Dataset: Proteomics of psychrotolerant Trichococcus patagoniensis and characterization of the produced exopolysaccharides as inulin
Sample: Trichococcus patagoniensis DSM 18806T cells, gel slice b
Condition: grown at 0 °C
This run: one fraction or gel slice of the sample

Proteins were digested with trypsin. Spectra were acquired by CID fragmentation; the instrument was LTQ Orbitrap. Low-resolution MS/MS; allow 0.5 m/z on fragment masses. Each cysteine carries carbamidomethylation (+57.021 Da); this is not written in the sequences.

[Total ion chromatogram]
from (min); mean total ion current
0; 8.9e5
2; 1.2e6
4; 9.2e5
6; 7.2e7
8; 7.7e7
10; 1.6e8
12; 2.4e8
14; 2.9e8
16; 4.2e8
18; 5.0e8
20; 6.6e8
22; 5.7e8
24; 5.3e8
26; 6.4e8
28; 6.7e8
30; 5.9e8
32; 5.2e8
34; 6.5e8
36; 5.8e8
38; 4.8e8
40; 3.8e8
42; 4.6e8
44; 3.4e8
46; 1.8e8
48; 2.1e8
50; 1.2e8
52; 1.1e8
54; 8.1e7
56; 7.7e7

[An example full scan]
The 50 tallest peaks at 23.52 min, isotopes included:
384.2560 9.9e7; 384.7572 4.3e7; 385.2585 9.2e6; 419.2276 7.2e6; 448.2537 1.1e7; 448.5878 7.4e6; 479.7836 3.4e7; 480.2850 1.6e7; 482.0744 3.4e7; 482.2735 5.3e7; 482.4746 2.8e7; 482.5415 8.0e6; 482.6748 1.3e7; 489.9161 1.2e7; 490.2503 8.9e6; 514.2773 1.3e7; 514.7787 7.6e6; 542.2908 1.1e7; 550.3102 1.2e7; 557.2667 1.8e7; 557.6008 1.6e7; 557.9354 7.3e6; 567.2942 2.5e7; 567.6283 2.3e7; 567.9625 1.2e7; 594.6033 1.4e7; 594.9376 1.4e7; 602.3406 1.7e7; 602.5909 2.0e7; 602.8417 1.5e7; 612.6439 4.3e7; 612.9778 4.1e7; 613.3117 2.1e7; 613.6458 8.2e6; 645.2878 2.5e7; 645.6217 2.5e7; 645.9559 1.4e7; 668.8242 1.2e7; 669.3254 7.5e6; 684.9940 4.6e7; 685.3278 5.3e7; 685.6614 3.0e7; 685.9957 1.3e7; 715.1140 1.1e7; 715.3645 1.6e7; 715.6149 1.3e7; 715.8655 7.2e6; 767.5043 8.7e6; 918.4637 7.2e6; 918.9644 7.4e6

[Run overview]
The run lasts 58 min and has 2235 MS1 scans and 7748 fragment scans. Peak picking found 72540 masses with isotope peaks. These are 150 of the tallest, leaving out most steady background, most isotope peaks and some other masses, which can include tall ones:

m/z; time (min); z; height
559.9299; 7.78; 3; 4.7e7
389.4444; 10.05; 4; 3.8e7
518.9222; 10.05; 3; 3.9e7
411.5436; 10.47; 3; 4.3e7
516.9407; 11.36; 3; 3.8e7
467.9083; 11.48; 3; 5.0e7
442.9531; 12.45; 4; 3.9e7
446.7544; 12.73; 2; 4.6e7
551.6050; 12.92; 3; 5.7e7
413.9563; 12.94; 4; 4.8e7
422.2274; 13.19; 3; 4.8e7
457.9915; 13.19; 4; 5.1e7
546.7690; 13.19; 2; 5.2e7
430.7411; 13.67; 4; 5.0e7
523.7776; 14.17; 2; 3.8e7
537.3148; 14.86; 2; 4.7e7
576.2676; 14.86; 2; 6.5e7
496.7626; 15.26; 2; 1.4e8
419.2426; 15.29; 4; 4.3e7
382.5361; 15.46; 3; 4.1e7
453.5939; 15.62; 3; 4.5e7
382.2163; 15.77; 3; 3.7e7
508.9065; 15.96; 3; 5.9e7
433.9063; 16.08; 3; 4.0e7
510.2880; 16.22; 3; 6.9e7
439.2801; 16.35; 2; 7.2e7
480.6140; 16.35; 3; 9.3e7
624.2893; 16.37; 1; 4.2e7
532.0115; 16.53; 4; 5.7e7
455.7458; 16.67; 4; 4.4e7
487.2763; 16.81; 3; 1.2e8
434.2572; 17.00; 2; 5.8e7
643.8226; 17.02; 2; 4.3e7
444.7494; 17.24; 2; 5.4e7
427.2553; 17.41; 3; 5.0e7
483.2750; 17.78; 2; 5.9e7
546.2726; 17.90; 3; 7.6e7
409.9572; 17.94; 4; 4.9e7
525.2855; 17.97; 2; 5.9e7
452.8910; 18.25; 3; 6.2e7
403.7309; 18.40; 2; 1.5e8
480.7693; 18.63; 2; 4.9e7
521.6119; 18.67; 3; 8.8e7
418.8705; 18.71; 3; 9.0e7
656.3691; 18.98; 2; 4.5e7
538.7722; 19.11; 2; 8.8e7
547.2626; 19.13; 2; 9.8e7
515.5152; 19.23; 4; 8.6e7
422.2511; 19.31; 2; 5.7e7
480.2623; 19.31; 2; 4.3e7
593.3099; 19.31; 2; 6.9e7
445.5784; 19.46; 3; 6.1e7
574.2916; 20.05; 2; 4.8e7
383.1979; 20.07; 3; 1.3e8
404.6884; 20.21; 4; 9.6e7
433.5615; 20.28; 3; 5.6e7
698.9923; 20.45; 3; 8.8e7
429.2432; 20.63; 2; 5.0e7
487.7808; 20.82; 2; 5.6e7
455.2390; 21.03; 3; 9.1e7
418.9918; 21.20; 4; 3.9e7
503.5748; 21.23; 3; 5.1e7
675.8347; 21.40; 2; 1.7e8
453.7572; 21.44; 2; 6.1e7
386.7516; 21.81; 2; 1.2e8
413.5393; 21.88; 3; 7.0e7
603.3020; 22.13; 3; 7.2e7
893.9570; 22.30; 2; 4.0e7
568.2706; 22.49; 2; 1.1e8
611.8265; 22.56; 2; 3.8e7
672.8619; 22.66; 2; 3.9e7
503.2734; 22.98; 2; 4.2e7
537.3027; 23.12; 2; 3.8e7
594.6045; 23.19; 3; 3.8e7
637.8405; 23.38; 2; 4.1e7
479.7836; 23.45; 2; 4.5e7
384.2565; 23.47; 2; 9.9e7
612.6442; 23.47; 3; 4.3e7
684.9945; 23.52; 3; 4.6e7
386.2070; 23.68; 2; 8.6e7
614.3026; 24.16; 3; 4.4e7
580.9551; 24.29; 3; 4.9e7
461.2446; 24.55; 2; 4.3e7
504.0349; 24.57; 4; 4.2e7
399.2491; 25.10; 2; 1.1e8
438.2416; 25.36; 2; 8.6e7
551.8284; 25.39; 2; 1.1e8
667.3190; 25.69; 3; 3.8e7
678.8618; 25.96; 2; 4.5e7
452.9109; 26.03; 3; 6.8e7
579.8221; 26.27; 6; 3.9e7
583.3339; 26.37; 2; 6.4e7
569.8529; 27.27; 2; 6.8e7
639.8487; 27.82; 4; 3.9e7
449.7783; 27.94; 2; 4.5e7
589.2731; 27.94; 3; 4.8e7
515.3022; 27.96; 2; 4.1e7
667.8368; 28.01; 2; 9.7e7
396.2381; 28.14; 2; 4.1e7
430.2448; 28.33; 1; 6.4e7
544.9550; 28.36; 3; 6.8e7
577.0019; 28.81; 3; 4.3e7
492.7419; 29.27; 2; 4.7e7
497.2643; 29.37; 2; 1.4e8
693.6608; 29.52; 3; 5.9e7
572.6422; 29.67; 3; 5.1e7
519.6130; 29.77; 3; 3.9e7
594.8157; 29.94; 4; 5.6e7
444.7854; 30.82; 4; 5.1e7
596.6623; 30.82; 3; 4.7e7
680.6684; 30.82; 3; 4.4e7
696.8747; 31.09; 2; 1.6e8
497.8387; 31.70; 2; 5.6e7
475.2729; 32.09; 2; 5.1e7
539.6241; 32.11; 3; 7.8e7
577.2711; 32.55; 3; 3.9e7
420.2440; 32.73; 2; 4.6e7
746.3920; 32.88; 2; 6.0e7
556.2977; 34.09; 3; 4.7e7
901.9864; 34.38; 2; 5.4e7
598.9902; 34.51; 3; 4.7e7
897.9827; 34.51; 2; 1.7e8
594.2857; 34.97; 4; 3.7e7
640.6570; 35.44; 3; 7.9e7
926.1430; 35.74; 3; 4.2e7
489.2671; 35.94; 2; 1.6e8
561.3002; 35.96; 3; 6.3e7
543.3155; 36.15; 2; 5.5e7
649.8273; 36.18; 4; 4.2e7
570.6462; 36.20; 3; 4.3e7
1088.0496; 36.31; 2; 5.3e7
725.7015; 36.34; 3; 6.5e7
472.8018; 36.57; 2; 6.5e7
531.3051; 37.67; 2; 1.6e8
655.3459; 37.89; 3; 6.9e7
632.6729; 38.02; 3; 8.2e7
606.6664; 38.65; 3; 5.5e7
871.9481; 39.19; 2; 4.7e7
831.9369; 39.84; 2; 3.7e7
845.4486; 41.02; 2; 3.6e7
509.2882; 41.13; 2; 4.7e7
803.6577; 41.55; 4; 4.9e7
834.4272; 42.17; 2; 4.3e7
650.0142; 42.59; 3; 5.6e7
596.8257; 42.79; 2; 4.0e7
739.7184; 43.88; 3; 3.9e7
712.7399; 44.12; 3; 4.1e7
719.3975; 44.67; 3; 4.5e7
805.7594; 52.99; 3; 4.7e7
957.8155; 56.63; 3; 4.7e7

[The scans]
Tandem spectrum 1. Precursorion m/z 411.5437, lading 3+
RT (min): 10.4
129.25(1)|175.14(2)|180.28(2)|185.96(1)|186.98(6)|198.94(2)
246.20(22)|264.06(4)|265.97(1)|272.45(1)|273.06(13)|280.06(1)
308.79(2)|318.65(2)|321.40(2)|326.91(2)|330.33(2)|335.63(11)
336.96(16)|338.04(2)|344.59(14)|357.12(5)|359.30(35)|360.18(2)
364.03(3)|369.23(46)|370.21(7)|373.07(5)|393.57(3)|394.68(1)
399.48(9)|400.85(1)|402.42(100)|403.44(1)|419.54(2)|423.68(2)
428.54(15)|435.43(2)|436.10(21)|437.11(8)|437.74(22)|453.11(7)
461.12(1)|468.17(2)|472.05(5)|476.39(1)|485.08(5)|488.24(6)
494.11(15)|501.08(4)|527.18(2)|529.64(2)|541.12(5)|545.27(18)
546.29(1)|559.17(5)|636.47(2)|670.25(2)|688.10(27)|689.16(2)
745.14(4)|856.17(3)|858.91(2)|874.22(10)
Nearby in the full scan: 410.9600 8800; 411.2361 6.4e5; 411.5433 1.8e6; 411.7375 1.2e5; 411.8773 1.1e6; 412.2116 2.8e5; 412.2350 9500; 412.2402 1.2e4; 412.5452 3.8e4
Rank 1: KVEDSEGEIAR (99%)
Interpreted peaks:
ion	m/z
y2	246.20
y5(2+)	273.06
b6-H2O(2+)	335.63
b6(2+)	344.59
b3	357.12
y3	359.30
y3 13C	360.18
b7(2+)	373.07
b8-H2O(2+)	428.54
b8(2+)	437.74
b4	472.05
y4	488.24
b9(2+) or y9-H2O(2+)	494.11
b10(2+)	529.64
y5	545.27
y5 13C	546.29
b5	559.17
b6-H2O	670.25
b6	688.10
b6 13C	689.16
b7	745.14
b8	874.22

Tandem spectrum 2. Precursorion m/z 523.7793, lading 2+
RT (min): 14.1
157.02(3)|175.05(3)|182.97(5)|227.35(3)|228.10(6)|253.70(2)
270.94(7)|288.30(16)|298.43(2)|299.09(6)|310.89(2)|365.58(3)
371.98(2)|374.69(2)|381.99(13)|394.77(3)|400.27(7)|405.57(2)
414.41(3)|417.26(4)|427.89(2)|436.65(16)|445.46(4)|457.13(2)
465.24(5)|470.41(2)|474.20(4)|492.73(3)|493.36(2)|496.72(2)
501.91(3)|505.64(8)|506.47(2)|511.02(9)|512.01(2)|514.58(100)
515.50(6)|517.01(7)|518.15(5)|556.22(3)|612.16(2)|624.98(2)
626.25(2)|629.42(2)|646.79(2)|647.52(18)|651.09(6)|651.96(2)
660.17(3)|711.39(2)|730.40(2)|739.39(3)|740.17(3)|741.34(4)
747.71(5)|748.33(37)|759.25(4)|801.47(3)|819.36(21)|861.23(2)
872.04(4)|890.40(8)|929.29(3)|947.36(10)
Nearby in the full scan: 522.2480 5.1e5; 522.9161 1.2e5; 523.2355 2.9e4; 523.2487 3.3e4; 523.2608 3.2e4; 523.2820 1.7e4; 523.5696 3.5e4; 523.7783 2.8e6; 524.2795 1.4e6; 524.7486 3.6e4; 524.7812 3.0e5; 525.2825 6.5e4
Rank 1: VGAATETELR (99%)
Interpreted peaks:
ion	m/z
y1	175.05
b3	228.10
y2	288.30
b4	299.09
b5-H2O	381.99
y3	417.26
y8-H2O(2+)	436.65
b6-H2O	511.02
b6-H2O 13C	512.01
parent-H2O(2+)	514.58
b7-H2O	612.16
y5	647.52
y6-H2O	730.40
b8-H2O	741.34
y6	748.33
b8	759.25
y7-H2O	801.47
y7	819.36
y8	890.40
y9	947.36

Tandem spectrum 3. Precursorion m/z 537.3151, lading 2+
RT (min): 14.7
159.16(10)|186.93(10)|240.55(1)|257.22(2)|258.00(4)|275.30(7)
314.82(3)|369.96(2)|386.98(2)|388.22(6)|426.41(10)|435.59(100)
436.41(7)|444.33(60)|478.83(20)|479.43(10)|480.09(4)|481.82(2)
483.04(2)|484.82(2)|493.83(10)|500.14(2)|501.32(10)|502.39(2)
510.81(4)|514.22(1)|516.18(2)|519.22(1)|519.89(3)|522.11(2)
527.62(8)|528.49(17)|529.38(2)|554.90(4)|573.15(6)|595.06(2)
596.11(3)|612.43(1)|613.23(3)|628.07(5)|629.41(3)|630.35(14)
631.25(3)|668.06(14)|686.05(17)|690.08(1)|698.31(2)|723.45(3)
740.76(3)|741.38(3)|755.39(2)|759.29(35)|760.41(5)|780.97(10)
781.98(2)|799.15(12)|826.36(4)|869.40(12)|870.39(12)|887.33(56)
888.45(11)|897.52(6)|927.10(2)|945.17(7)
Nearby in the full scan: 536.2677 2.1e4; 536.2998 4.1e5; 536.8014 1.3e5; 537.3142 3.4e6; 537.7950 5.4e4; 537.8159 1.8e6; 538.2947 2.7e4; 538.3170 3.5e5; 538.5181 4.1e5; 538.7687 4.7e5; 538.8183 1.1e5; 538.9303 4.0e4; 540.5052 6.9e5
Rank 1: SVQEEIIKK (99%)
Interpreted peaks:
ion	m/z
a2	159.16
b2	186.93
y2-NH3	258.00
y2	275.30
y3	388.22
y7(2+) or b4	444.33
y8(2+)	493.83
y4	501.32
y4 13C	502.39
parent-H2O(2+)	528.49
b5	573.15
y5-NH3	613.23
y5	630.35
y5 13C	631.25
b6-H2O	668.06
b6	686.05
y6-H2O	741.38
y6	759.29
y6 13C	760.41
b7	799.15
y7-H2O	869.40
y7-NH3	870.39
y7	887.33
y7 13C	888.45

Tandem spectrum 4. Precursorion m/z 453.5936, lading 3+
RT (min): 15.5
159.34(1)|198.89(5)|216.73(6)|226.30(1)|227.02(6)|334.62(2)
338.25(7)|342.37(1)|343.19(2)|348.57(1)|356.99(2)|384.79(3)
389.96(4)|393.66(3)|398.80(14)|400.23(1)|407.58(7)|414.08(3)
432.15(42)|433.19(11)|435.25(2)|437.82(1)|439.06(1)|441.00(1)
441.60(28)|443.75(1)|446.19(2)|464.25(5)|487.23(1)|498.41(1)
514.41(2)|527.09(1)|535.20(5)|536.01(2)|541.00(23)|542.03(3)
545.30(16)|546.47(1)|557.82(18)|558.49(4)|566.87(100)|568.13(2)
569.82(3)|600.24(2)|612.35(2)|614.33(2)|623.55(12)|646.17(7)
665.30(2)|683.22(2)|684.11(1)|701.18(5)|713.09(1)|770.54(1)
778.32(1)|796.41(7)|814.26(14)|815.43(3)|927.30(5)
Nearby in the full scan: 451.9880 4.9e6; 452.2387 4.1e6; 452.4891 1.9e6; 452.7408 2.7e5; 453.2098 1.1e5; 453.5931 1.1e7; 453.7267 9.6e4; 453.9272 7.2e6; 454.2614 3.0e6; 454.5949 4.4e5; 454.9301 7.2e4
Rank 1: LIDRNTTIPTSK (99%)
Interpreted peaks:
ion	m/z
b2	227.02
b6(2+)	356.99
b7-H2O(2+)	398.80
b7(2+)	407.58
y4-H2O	414.08
y4	432.15
y4 13C	433.19
b8(2+)	464.25
y5	545.30
y5 13C	546.47
y10-H2O(2+)	557.82
y10(2+)	566.87
y11(2+)	623.55
y6	646.17
b7	814.26
b7 13C	815.43
b8	927.30

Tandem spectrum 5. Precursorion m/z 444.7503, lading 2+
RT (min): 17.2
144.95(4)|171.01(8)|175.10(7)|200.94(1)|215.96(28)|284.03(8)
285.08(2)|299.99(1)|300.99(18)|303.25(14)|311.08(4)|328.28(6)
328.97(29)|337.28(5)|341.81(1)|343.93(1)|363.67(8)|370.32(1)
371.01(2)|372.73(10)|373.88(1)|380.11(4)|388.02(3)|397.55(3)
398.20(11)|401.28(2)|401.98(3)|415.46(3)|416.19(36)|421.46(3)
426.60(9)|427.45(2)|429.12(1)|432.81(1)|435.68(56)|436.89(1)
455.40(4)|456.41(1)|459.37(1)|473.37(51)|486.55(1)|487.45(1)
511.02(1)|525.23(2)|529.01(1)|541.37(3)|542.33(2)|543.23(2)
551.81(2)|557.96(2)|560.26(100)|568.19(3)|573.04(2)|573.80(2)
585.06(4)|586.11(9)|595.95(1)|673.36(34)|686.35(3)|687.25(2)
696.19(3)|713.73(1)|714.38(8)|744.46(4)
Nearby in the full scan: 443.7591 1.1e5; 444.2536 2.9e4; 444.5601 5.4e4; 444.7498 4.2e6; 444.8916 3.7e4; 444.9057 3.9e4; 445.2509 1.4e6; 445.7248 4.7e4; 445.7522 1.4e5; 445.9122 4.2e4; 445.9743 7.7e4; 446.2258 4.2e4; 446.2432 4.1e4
Rank 1: SGALSGLQR (99%)
Interpreted peaks:
ion	m/z
b2	144.95
y1	175.10
b3	215.96
y2	303.25
b4-H2O	311.08
b4	328.97
y6(2+)	337.28
y7-H2O(2+)	363.67
y7(2+)	372.73
b5-H2O or y3-H2O	398.20
y3 or b5	416.19
parent-H2O(2+)	435.68
y4	473.37
y5-NH3	543.23
y5	560.26
b7-H2O	568.19
b7	586.11
y6	673.36
a8	686.35
b8	714.38
y7	744.46

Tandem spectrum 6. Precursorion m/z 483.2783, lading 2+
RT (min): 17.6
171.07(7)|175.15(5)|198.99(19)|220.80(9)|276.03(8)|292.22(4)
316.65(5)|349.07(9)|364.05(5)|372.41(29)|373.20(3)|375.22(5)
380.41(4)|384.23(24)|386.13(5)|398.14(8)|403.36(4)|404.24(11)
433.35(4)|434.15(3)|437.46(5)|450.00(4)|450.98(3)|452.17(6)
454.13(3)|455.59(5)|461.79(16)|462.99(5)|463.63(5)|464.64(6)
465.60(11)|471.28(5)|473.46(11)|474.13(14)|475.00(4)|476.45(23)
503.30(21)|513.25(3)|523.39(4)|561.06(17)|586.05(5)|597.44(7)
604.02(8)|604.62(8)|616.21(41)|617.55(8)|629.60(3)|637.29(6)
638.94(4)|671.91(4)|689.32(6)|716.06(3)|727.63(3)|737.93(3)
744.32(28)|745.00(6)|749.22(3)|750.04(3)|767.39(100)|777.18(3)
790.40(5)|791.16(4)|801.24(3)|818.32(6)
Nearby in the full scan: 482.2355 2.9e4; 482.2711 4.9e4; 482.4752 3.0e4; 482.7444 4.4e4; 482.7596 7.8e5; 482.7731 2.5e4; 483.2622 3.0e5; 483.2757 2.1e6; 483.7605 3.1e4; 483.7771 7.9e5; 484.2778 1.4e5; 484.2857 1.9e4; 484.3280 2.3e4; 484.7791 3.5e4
Rank 1: VVYQSLTR (99%)
Interpreted peaks:
ion	m/z
a2	171.07
y1	175.15
b2	198.99
y2	276.03
y6(2+)	384.23
parent-H2O(2+)	474.13
y4	476.45
y6	767.39

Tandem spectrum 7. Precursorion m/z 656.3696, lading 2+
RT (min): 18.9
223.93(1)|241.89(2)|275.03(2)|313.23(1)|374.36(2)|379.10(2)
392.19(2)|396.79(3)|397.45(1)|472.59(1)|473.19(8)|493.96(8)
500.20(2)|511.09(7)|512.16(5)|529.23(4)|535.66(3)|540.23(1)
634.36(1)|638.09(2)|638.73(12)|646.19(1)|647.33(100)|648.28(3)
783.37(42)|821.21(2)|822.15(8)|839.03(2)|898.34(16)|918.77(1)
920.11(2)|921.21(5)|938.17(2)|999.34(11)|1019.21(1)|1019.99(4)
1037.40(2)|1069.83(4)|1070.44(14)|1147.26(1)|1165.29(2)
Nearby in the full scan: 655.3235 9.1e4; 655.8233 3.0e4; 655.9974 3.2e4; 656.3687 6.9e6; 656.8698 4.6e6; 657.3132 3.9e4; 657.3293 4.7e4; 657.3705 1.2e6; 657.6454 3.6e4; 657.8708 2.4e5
Rank 1: QLATDPNVVVQK (99%)
Interpreted peaks:
ion	m/z
b2	241.89
y2	275.03
y4	473.19
b5-H2O	511.09
b5	529.23
y10(2+)	535.66
parent-H2O(2+)	647.33
y7	783.37
b8-NH3	822.15
y8	898.34
b9-NH3	921.21
y9	999.34
b10	1037.40
y10	1070.44

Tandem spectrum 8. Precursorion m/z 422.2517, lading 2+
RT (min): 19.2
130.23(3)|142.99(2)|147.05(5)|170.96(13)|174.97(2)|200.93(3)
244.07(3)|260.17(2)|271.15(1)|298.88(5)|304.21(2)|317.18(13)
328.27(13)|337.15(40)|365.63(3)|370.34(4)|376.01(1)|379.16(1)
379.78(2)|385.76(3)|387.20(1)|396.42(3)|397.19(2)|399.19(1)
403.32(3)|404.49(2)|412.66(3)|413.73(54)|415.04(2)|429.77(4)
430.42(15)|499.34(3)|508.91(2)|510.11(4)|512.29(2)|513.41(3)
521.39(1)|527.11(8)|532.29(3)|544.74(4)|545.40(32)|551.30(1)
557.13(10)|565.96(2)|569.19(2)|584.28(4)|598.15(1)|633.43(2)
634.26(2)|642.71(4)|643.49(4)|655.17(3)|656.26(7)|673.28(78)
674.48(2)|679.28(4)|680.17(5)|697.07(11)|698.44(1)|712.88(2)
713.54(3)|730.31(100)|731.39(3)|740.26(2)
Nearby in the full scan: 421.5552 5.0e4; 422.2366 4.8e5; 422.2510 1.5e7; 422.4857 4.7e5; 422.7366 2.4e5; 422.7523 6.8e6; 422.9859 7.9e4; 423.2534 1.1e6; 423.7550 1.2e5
Rank 1: LGQDIGIK (99%)
Interpreted peaks:
ion	m/z
a2	142.99
y1	147.05
b2	170.96
y2	260.17
y3	317.18
y6-H2O(2+)	328.27
y6(2+)	337.15
y4	430.42
b5-NH3	510.11
b5	527.11
y5	545.40
b6	584.28
y6-NH3	656.26
y6	673.28
b7-H2O	679.28
b7	697.07
y7	730.31
y7 13C	731.39

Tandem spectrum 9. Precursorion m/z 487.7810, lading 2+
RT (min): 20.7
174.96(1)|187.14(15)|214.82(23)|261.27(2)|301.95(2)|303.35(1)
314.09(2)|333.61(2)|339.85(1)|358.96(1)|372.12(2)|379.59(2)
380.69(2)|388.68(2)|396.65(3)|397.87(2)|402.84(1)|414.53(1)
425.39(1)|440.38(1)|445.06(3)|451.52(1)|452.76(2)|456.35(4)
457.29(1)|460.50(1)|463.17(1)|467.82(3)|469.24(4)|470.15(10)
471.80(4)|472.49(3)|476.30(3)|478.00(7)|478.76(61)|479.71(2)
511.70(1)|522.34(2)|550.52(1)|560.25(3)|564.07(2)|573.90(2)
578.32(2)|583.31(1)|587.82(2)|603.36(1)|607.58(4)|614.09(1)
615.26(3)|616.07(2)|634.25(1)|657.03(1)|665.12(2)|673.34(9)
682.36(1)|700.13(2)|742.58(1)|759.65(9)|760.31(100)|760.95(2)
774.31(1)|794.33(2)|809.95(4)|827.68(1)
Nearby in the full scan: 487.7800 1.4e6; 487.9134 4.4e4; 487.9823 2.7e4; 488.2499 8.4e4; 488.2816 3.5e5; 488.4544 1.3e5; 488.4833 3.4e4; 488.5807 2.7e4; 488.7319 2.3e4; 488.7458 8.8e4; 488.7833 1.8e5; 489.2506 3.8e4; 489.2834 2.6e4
Rank 1: TLSIDAVQK (95%)
Interpreted peaks:
ion	m/z
a2	187.14
b2	214.82
b3	301.95
y4	445.06
parent-H2O(2+)	478.76
y5	560.25
y6	673.34
b7	700.13
y7	760.31

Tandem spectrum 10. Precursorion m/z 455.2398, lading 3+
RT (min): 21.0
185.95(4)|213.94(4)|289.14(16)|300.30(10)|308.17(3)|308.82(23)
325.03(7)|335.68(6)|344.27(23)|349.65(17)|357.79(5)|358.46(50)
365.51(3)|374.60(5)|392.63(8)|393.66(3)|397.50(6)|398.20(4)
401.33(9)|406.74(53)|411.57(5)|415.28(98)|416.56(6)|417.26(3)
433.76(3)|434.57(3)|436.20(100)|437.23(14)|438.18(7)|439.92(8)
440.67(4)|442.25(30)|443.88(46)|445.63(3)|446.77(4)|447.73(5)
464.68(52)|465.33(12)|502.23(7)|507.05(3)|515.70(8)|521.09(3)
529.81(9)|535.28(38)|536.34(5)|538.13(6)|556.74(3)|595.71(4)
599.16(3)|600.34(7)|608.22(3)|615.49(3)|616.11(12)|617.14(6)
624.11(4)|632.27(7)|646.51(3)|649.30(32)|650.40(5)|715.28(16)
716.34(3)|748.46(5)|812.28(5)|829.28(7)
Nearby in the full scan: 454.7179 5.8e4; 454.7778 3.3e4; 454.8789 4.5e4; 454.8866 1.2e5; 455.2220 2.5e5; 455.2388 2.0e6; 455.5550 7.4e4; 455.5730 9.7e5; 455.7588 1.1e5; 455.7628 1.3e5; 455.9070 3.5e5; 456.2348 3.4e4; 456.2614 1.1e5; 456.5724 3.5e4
Rank 1: GGHHLNVNVFNR (99%)
Interpreted peaks:
ion	m/z
y2	289.14
b6(2+)	308.82
b7-NH3(2+) or b7-H2O(2+)	349.65
b7(2+)	358.46
b8(2+)	415.28
y3	436.20
y3 13C	437.23
b9(2+)	464.68
b5	502.23
y4	535.28
y4 13C	536.34
y9(2+)	556.74
y5-NH3	632.27
y5	649.30
y5 13C	650.40
b7	715.28
b7 13C	716.34
y6	748.46
b8	829.28

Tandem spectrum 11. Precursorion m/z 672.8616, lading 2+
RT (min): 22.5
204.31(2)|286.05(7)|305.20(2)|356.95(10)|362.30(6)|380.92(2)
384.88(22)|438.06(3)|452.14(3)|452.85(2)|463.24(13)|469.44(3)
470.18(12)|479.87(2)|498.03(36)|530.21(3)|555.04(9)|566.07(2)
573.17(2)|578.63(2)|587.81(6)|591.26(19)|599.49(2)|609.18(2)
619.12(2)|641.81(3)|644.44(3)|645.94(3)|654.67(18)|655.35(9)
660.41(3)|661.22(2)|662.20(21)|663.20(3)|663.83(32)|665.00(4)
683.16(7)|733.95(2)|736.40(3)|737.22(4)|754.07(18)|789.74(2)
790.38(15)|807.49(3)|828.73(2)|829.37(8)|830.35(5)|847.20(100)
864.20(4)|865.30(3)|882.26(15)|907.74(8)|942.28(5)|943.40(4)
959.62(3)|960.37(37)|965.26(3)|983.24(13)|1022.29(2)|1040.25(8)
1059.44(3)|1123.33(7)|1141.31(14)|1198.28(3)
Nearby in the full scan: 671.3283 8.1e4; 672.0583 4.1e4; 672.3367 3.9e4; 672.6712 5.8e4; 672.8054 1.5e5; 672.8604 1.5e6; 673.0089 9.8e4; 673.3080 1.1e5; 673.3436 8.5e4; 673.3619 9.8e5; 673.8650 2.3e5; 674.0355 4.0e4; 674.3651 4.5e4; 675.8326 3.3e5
Rank 1: GLDVIGQAQTGTGK (99%)
Interpreted peaks:
ion	m/z
b3	286.05
a4	356.95
b4	384.88
y5	463.24
a5	470.18
b5	498.03
y11(2+)	530.21
b6	555.04
y6-H2O	573.17
y12(2+)	587.81
y6	591.26
y7	662.20
y7 13C	663.20
parent-H2O(2+)	663.83
b7	683.16
b8-NH3	737.22
b8	754.07
y8	790.38
y9	847.20
b9-H2O	864.20
b9	882.26
y10-H2O	942.28
y10	960.37
b10-H2O	965.26
b10	983.24
b11-H2O	1022.29
b11	1040.25
y11	1059.44
b12-H2O	1123.33
b12	1141.31
b13	1198.28

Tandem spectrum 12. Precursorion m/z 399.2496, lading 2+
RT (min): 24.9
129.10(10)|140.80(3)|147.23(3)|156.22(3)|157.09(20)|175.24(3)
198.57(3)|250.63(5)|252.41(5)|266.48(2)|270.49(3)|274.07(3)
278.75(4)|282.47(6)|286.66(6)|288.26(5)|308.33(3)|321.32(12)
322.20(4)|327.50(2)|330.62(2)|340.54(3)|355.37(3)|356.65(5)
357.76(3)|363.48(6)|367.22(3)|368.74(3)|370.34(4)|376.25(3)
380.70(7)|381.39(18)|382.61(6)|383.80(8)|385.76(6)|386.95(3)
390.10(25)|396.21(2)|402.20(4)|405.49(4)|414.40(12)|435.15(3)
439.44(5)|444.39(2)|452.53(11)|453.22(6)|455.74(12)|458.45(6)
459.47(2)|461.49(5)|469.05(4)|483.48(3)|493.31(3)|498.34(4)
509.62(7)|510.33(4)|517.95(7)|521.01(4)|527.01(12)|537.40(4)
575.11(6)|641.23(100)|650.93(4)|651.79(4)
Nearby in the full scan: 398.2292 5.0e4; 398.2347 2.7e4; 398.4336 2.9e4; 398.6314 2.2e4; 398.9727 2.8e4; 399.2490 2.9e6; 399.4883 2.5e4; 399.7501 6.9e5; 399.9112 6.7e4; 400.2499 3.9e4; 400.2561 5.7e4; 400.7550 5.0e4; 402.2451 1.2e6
Rank 1: GVNLPGIK (99%)
Interpreted peaks:
ion	m/z
a2 or y1-H2O	129.10
b2	157.09
y6(2+)	321.32
parent-H2O(2+)	390.10
y4	414.40
y5	527.01
y6	641.23

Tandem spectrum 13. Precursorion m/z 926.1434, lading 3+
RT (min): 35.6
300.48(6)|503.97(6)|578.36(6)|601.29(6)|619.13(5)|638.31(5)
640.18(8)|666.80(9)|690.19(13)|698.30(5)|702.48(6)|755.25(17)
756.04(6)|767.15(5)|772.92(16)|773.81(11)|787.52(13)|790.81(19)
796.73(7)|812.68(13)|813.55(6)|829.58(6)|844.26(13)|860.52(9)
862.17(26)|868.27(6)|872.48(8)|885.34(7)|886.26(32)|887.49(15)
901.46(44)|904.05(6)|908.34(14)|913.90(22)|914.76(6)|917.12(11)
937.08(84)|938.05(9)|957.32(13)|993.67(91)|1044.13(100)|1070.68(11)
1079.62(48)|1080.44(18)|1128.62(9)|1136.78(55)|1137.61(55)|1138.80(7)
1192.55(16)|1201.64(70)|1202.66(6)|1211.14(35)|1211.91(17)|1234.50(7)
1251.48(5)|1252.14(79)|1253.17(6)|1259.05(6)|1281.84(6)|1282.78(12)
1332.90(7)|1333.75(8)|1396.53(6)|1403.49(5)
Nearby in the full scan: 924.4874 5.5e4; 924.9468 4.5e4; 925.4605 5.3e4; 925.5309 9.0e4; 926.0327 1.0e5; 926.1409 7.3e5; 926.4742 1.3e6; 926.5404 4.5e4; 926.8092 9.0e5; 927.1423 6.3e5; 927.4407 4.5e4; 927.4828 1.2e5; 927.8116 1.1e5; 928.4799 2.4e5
Rank 1: SGETEDATIADIAVATNAGQIKTGSLSR (90%)
Interpreted peaks:
ion	m/z
b6	619.13
y13(2+)	666.80
b7	690.19
y14(2+)	702.48
y16(2+)	787.52
y17(2+)	844.26
y18(2+)	901.46
y19(2+)	937.08
b10-H2O	957.32
y20(2+)	993.67
y21(2+)	1044.13
y22(2+)	1079.62
y23(2+)	1136.78
b25-H2O(2+) or y24-H2O(2+)	1192.55
y24(2+) or b25(2+)	1201.64
y25(2+)	1252.14
y13	1332.90

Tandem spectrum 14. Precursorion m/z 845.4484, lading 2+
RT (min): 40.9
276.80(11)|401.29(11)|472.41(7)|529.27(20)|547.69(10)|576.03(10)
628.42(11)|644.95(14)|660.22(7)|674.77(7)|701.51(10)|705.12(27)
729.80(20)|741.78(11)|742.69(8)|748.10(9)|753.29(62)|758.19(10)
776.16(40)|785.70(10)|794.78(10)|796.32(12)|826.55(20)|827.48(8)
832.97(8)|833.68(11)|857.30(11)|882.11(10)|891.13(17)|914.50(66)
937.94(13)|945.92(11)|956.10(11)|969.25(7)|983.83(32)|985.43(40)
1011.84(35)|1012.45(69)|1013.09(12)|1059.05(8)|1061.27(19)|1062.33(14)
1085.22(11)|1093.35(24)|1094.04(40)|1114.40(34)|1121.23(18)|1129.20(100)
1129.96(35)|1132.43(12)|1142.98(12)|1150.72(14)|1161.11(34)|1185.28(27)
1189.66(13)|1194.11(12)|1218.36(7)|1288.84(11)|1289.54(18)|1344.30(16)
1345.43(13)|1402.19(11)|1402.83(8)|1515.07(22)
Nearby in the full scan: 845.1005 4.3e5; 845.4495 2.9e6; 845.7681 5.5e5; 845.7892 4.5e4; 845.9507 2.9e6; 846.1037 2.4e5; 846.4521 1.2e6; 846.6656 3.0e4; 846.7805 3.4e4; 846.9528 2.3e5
Rank 1: LLDYAEAGDNVGALLR (99%)
Interpreted peaks:
ion	m/z
y3	401.29
y4	472.41
y5	529.27
b5	576.03
y6	628.42
y13(2+)	674.77
b6	705.12
a7	748.10
b7-H2O	758.19
b7	776.16
y8	857.30
y9	914.50
y10	985.43
y11	1114.40
b11	1161.11
y12	1185.28
b12	1218.36
b13	1289.54

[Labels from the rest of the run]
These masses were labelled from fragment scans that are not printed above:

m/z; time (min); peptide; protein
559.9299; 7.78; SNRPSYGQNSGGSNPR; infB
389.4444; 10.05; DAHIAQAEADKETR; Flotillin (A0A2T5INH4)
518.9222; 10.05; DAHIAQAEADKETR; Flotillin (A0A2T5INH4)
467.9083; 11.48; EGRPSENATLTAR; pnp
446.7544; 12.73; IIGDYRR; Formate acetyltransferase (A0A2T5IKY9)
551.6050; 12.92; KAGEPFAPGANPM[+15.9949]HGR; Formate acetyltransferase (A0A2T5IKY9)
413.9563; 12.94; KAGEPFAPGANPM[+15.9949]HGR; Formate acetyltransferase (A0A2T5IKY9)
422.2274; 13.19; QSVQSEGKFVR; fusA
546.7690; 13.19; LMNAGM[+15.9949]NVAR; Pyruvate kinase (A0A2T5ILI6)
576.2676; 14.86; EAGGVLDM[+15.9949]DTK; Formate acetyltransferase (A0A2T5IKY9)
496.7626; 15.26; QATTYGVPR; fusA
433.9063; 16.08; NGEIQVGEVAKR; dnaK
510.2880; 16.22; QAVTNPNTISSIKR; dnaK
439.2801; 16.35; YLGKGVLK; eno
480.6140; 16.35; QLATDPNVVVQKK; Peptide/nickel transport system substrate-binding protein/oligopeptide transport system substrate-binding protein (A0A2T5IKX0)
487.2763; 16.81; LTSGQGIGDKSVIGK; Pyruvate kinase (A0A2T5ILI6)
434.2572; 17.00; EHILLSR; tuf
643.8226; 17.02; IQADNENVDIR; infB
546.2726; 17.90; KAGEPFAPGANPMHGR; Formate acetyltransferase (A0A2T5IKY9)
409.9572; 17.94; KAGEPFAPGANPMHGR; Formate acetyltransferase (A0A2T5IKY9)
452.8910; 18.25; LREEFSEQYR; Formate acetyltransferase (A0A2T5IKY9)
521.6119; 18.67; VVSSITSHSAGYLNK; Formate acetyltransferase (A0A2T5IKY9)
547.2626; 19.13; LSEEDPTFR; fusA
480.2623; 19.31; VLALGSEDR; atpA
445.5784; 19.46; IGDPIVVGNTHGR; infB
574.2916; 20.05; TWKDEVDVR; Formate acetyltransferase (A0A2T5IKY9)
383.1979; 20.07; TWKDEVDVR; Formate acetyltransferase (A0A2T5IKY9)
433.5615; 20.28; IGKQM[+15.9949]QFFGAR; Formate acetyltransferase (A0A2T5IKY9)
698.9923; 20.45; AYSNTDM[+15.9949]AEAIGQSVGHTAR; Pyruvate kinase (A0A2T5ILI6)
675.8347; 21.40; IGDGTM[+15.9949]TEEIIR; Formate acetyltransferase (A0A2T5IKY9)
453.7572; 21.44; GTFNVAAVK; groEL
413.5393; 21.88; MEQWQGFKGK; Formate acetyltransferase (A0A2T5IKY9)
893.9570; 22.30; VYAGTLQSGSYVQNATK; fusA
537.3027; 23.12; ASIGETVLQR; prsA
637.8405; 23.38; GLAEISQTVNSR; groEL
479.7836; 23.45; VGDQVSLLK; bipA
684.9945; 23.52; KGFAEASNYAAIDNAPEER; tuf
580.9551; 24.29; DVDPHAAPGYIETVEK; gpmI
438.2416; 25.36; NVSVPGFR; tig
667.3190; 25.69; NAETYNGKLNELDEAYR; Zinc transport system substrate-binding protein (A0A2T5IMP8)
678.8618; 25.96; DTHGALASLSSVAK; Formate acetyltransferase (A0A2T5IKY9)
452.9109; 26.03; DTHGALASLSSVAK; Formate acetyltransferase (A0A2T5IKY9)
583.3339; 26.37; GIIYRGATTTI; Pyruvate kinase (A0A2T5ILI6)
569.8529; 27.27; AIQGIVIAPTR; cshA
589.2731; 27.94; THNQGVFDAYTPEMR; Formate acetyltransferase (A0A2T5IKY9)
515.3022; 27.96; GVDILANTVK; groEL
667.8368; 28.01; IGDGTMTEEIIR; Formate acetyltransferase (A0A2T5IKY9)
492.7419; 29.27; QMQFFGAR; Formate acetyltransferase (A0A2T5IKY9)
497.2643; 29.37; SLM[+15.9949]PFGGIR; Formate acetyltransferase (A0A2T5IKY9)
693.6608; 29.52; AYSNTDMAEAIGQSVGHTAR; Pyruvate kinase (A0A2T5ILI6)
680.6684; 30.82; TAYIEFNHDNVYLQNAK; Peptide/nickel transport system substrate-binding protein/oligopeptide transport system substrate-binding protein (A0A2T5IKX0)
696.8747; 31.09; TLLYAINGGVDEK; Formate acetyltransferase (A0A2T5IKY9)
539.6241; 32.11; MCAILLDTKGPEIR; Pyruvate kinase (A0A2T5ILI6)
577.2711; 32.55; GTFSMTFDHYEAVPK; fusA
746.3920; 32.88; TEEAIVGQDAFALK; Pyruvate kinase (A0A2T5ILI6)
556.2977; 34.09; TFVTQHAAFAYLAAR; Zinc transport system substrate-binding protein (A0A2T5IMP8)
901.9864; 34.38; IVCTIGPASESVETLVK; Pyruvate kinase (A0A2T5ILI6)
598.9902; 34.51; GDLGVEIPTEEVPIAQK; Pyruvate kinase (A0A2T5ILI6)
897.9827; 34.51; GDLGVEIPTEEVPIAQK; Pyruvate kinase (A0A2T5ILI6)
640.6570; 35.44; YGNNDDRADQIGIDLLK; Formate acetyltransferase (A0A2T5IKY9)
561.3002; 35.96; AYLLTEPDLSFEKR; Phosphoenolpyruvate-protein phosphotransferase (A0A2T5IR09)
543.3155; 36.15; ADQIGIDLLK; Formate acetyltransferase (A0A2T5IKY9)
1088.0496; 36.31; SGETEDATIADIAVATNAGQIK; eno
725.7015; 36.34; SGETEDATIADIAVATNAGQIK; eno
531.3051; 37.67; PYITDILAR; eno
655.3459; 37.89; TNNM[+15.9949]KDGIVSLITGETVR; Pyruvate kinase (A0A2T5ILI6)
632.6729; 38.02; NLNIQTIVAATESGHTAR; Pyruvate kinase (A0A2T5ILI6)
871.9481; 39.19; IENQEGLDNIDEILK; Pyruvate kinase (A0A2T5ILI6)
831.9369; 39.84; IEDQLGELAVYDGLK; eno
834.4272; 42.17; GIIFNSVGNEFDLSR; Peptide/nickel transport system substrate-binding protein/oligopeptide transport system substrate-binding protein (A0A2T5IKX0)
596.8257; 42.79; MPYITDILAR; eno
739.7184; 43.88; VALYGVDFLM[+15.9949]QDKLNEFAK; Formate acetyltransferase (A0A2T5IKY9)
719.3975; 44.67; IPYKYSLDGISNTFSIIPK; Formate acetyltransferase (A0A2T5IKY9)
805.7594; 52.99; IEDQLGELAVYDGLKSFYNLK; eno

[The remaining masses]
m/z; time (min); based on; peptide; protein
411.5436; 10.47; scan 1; KVEDSEGEIAR; Phosphoenolpyruvate-protein phosphotransferase (A0A2T5IR09)
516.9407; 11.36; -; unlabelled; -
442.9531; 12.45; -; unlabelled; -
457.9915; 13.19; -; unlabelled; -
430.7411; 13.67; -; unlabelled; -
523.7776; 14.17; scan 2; VGAATETELR; groEL
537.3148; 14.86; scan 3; SVQEEIIKK; fusA
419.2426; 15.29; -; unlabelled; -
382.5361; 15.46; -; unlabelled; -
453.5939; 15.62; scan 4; LIDRNTTIPTSK; dnaK
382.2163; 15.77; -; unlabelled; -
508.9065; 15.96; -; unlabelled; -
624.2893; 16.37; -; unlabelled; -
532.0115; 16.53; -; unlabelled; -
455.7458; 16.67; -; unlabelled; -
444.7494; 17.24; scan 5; SGALSGLQR; thrS
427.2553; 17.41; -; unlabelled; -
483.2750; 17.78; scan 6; VVYQSLTR; gpmI
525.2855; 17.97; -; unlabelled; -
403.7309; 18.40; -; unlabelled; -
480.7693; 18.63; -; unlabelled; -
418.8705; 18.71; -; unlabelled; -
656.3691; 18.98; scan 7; QLATDPNVVVQK; Peptide/nickel transport system substrate-binding protein/oligopeptide transport system substrate-binding protein (A0A2T5IKX0)
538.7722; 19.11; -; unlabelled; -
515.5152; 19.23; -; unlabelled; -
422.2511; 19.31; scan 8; LGQDIGIK; Aldehyde-alcohol dehydrogenase (A0A2T5I843)
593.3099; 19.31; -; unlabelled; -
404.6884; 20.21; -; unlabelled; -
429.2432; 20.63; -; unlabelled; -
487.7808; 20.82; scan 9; TLSIDAVQK; Transketolase (A0A2T5ID67)
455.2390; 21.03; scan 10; GGHHLNVNVFNR; Formate acetyltransferase (A0A2T5IKY9)
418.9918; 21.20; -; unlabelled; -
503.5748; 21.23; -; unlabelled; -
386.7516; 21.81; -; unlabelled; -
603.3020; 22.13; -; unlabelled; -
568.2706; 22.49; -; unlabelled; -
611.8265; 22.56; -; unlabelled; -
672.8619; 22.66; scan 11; GLDVIGQAQTGTGK; cshA
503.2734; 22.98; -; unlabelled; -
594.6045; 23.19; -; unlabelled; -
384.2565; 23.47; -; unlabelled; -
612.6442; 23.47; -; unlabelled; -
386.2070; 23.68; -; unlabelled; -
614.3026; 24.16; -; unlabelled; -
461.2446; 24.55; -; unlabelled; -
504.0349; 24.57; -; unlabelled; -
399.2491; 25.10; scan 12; GVNLPGIK; Pyruvate kinase (A0A2T5ILI6)
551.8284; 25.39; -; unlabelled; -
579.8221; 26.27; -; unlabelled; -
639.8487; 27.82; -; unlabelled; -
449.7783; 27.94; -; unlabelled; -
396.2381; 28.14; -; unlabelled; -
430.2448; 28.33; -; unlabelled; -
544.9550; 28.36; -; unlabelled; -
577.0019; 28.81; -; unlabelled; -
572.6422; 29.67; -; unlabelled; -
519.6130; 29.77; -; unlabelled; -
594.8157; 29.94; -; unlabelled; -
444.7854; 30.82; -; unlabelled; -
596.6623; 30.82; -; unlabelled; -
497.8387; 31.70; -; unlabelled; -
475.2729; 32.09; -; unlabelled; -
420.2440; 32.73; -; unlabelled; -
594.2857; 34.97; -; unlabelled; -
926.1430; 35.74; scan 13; SGETEDATIADIAVATNAGQIKTGSLSR; eno
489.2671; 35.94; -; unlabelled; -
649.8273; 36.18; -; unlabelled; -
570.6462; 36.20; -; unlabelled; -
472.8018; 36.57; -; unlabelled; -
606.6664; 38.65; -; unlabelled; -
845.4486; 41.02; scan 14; LLDYAEAGDNVGALLR; tuf
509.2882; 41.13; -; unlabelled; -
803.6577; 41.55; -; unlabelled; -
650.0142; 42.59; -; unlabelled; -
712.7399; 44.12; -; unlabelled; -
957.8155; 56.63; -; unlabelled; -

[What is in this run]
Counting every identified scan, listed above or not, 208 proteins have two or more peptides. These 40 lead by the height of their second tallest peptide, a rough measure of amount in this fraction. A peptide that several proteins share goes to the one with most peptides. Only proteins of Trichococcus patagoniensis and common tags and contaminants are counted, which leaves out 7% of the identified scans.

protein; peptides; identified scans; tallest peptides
Formate acetyltransferase (C8U37_10827, A0A2T5IKY9); 77; 156; 2.1e8 1.7e8 1.6e8
Pyruvate kinase (C8U37_10753, A0A2T5ILI6); 51; 106; 1.7e8 1.2e8 1.1e8
Elongation factor G (fusA, A0A2T5IP98); 68; 124; 1.4e8 9.8e7 5.0e7
Enolase (eno, A0A2T5IN80); 44; 84; 1.6e8 7.2e7 6.7e7
2,3-bisphosphoglycerate-independent phosphoglycerate mutase (gpmI, A0A2T5IN72); 24; 33; 5.9e7 4.9e7 2.0e7
Translation initiation factor IF-2 (infB, A0A2T5IKA0); 42; 57; 6.1e7 4.7e7 4.3e7
Chaperone protein DnaK (dnaK, A0A2T5ILN3); 27; 43; 6.9e7 4.7e7 4.5e7
Elongation factor Tu (tuf, A0A2T5IP87); 26; 41; 5.8e7 4.6e7 3.6e7
Peptide/nickel transport system substrate-binding protein/oligopeptide transport system substrate-binding protein (C8U37_10839, A0A2T5IKX0); 17; 30; 9.3e7 4.5e7 4.4e7
Phosphoenolpyruvate-protein phosphotransferase (C8U37_10192, A0A2T5IR09); 30; 48; 6.3e7 4.3e7 1.7e7
Chaperonin GroEL (groEL, A0A2T5I8C0); 47; 60; 6.1e7 4.1e7 4.1e7
DEAD-box ATP-dependent RNA helicase CshA (cshA, A0A2T5IF61); 51; 86; 6.8e7 3.9e7 3.3e7
Zinc transport system substrate-binding protein (C8U37_1051, A0A2T5IMP8); 8; 11; 4.7e7 3.8e7 1.6e7
Trigger factor (tig, A0A2T5ILQ5); 23; 46; 8.6e7 3.6e7 3.2e7
Threonine--tRNA ligase (thrS, A0A2T5IQX5); 22; 31; 5.4e7 3.5e7 1.2e7
Aldehyde-alcohol dehydrogenase (C8U37_1337, A0A2T5I843); 47; 76; 5.7e7 3.3e7 2.3e7
6-phosphogluconate dehydrogenase, decarboxylating (C8U37_10721, A0A2T5ILF1); 24; 33; 3.2e7 3.2e7 2.2e7
Large ribosomal subunit assembly factor BipA (bipA, A0A2T5IRC9); 41; 81; 4.5e7 2.9e7 2.7e7
V-type ATP synthase alpha chain (atpA, A0A2T5IRF4); 25; 40; 4.3e7 2.9e7 2.3e7
Phosphoglucomutase (C8U37_106131, A0A2T5IMG8); 17; 29; 2.8e7 2.6e7 1.9e7
Cell division protein FtsZ (ftsZ, A0A2T5IR51); 18; 27; 3.2e7 2.6e7 1.6e7
Polyribonucleotide nucleotidyltransferase (pnp, A0A2T5IRH4); 46; 69; 5.0e7 2.5e7 2.4e7
Oligopeptide transport system substrate-binding protein (C8U37_10833, A0A2T5IKW5); 16; 23; 3.0e7 2.5e7 1.4e7
ATP synthase subunit beta (atpD, A0A2T5IN88); 18; 23; 3.4e7 2.4e7 1.3e7
Transketolase (C8U37_12017, A0A2T5ID67); 21; 34; 5.6e7 2.3e7 2.0e7
Formate acetyltransferase (C8U37_10680, A0A2T5IM95); 35; 44; 3.6e7 2.2e7 1.4e7
Flotillin (C8U37_10422, A0A2T5INH4); 21; 30; 3.9e7 2.1e7 1.9e7
23S rRNA m(5)U-1939 methyltransferase (C8U37_10689, A0A2T5IMB5); 24; 33; 2.4e7 2.0e7 1.9e7
NADPH-dependent 2,4-dienoyl-CoA reductase/sulfur reductase-like enzyme (C8U37_10848, A0A2T5IKY5); 20; 26; 3.4e7 1.8e7 1.3e7
ATP synthase subunit alpha (atpA, A0A2T5IN56); 14; 21; 3.4e7 1.8e7 8.6e6
Glucose-6-phosphate isomerase (pgi, A0A2T5IJ61); 20; 28; 2.6e7 1.7e7 1.4e7
Phosphoglucosamine mutase (glmM, A0A2T5INY0); 12; 15; 2.1e7 1.7e7 6.5e6
Acetolactate synthase (C8U37_10844, A0A2T5IKX7); 8; 11; 2.4e7 1.4e7 6.0e6
SSU ribosomal protein S1P (C8U37_10772, A0A2T5ILJ9); 18; 24; 1.8e7 1.3e7 1.1e7
Iron-regulated ABC transporter membrane component SufB (C8U37_11210, A0A2T5IIW4); 19; 22; 1.3e7 1.2e7 6.2e6
Glutamate--tRNA ligase (gltX, A0A2T5IJI4); 12; 17; 1.2e7 1.2e7 8.7e6
Ferrous iron transport protein B (C8U37_10876, A0A2T5IL21); 9; 11; 1.2e7 1.2e7 1.2e7
ATPase subunit of ABC transporter with duplicated ATPase domains (C8U37_1239, A0A2T5IBQ4); 24; 32; 1.2e7 1.1e7 8.0e6
Septation ring formation regulator EzrA (ezrA, A0A2T5IR57); 12; 16; 1.6e7 1.1e7 6.0e6
Ribonuclease J (rnj, A0A2T5IRA8); 22; 24; 1.2e7 1.0e7 7.2e6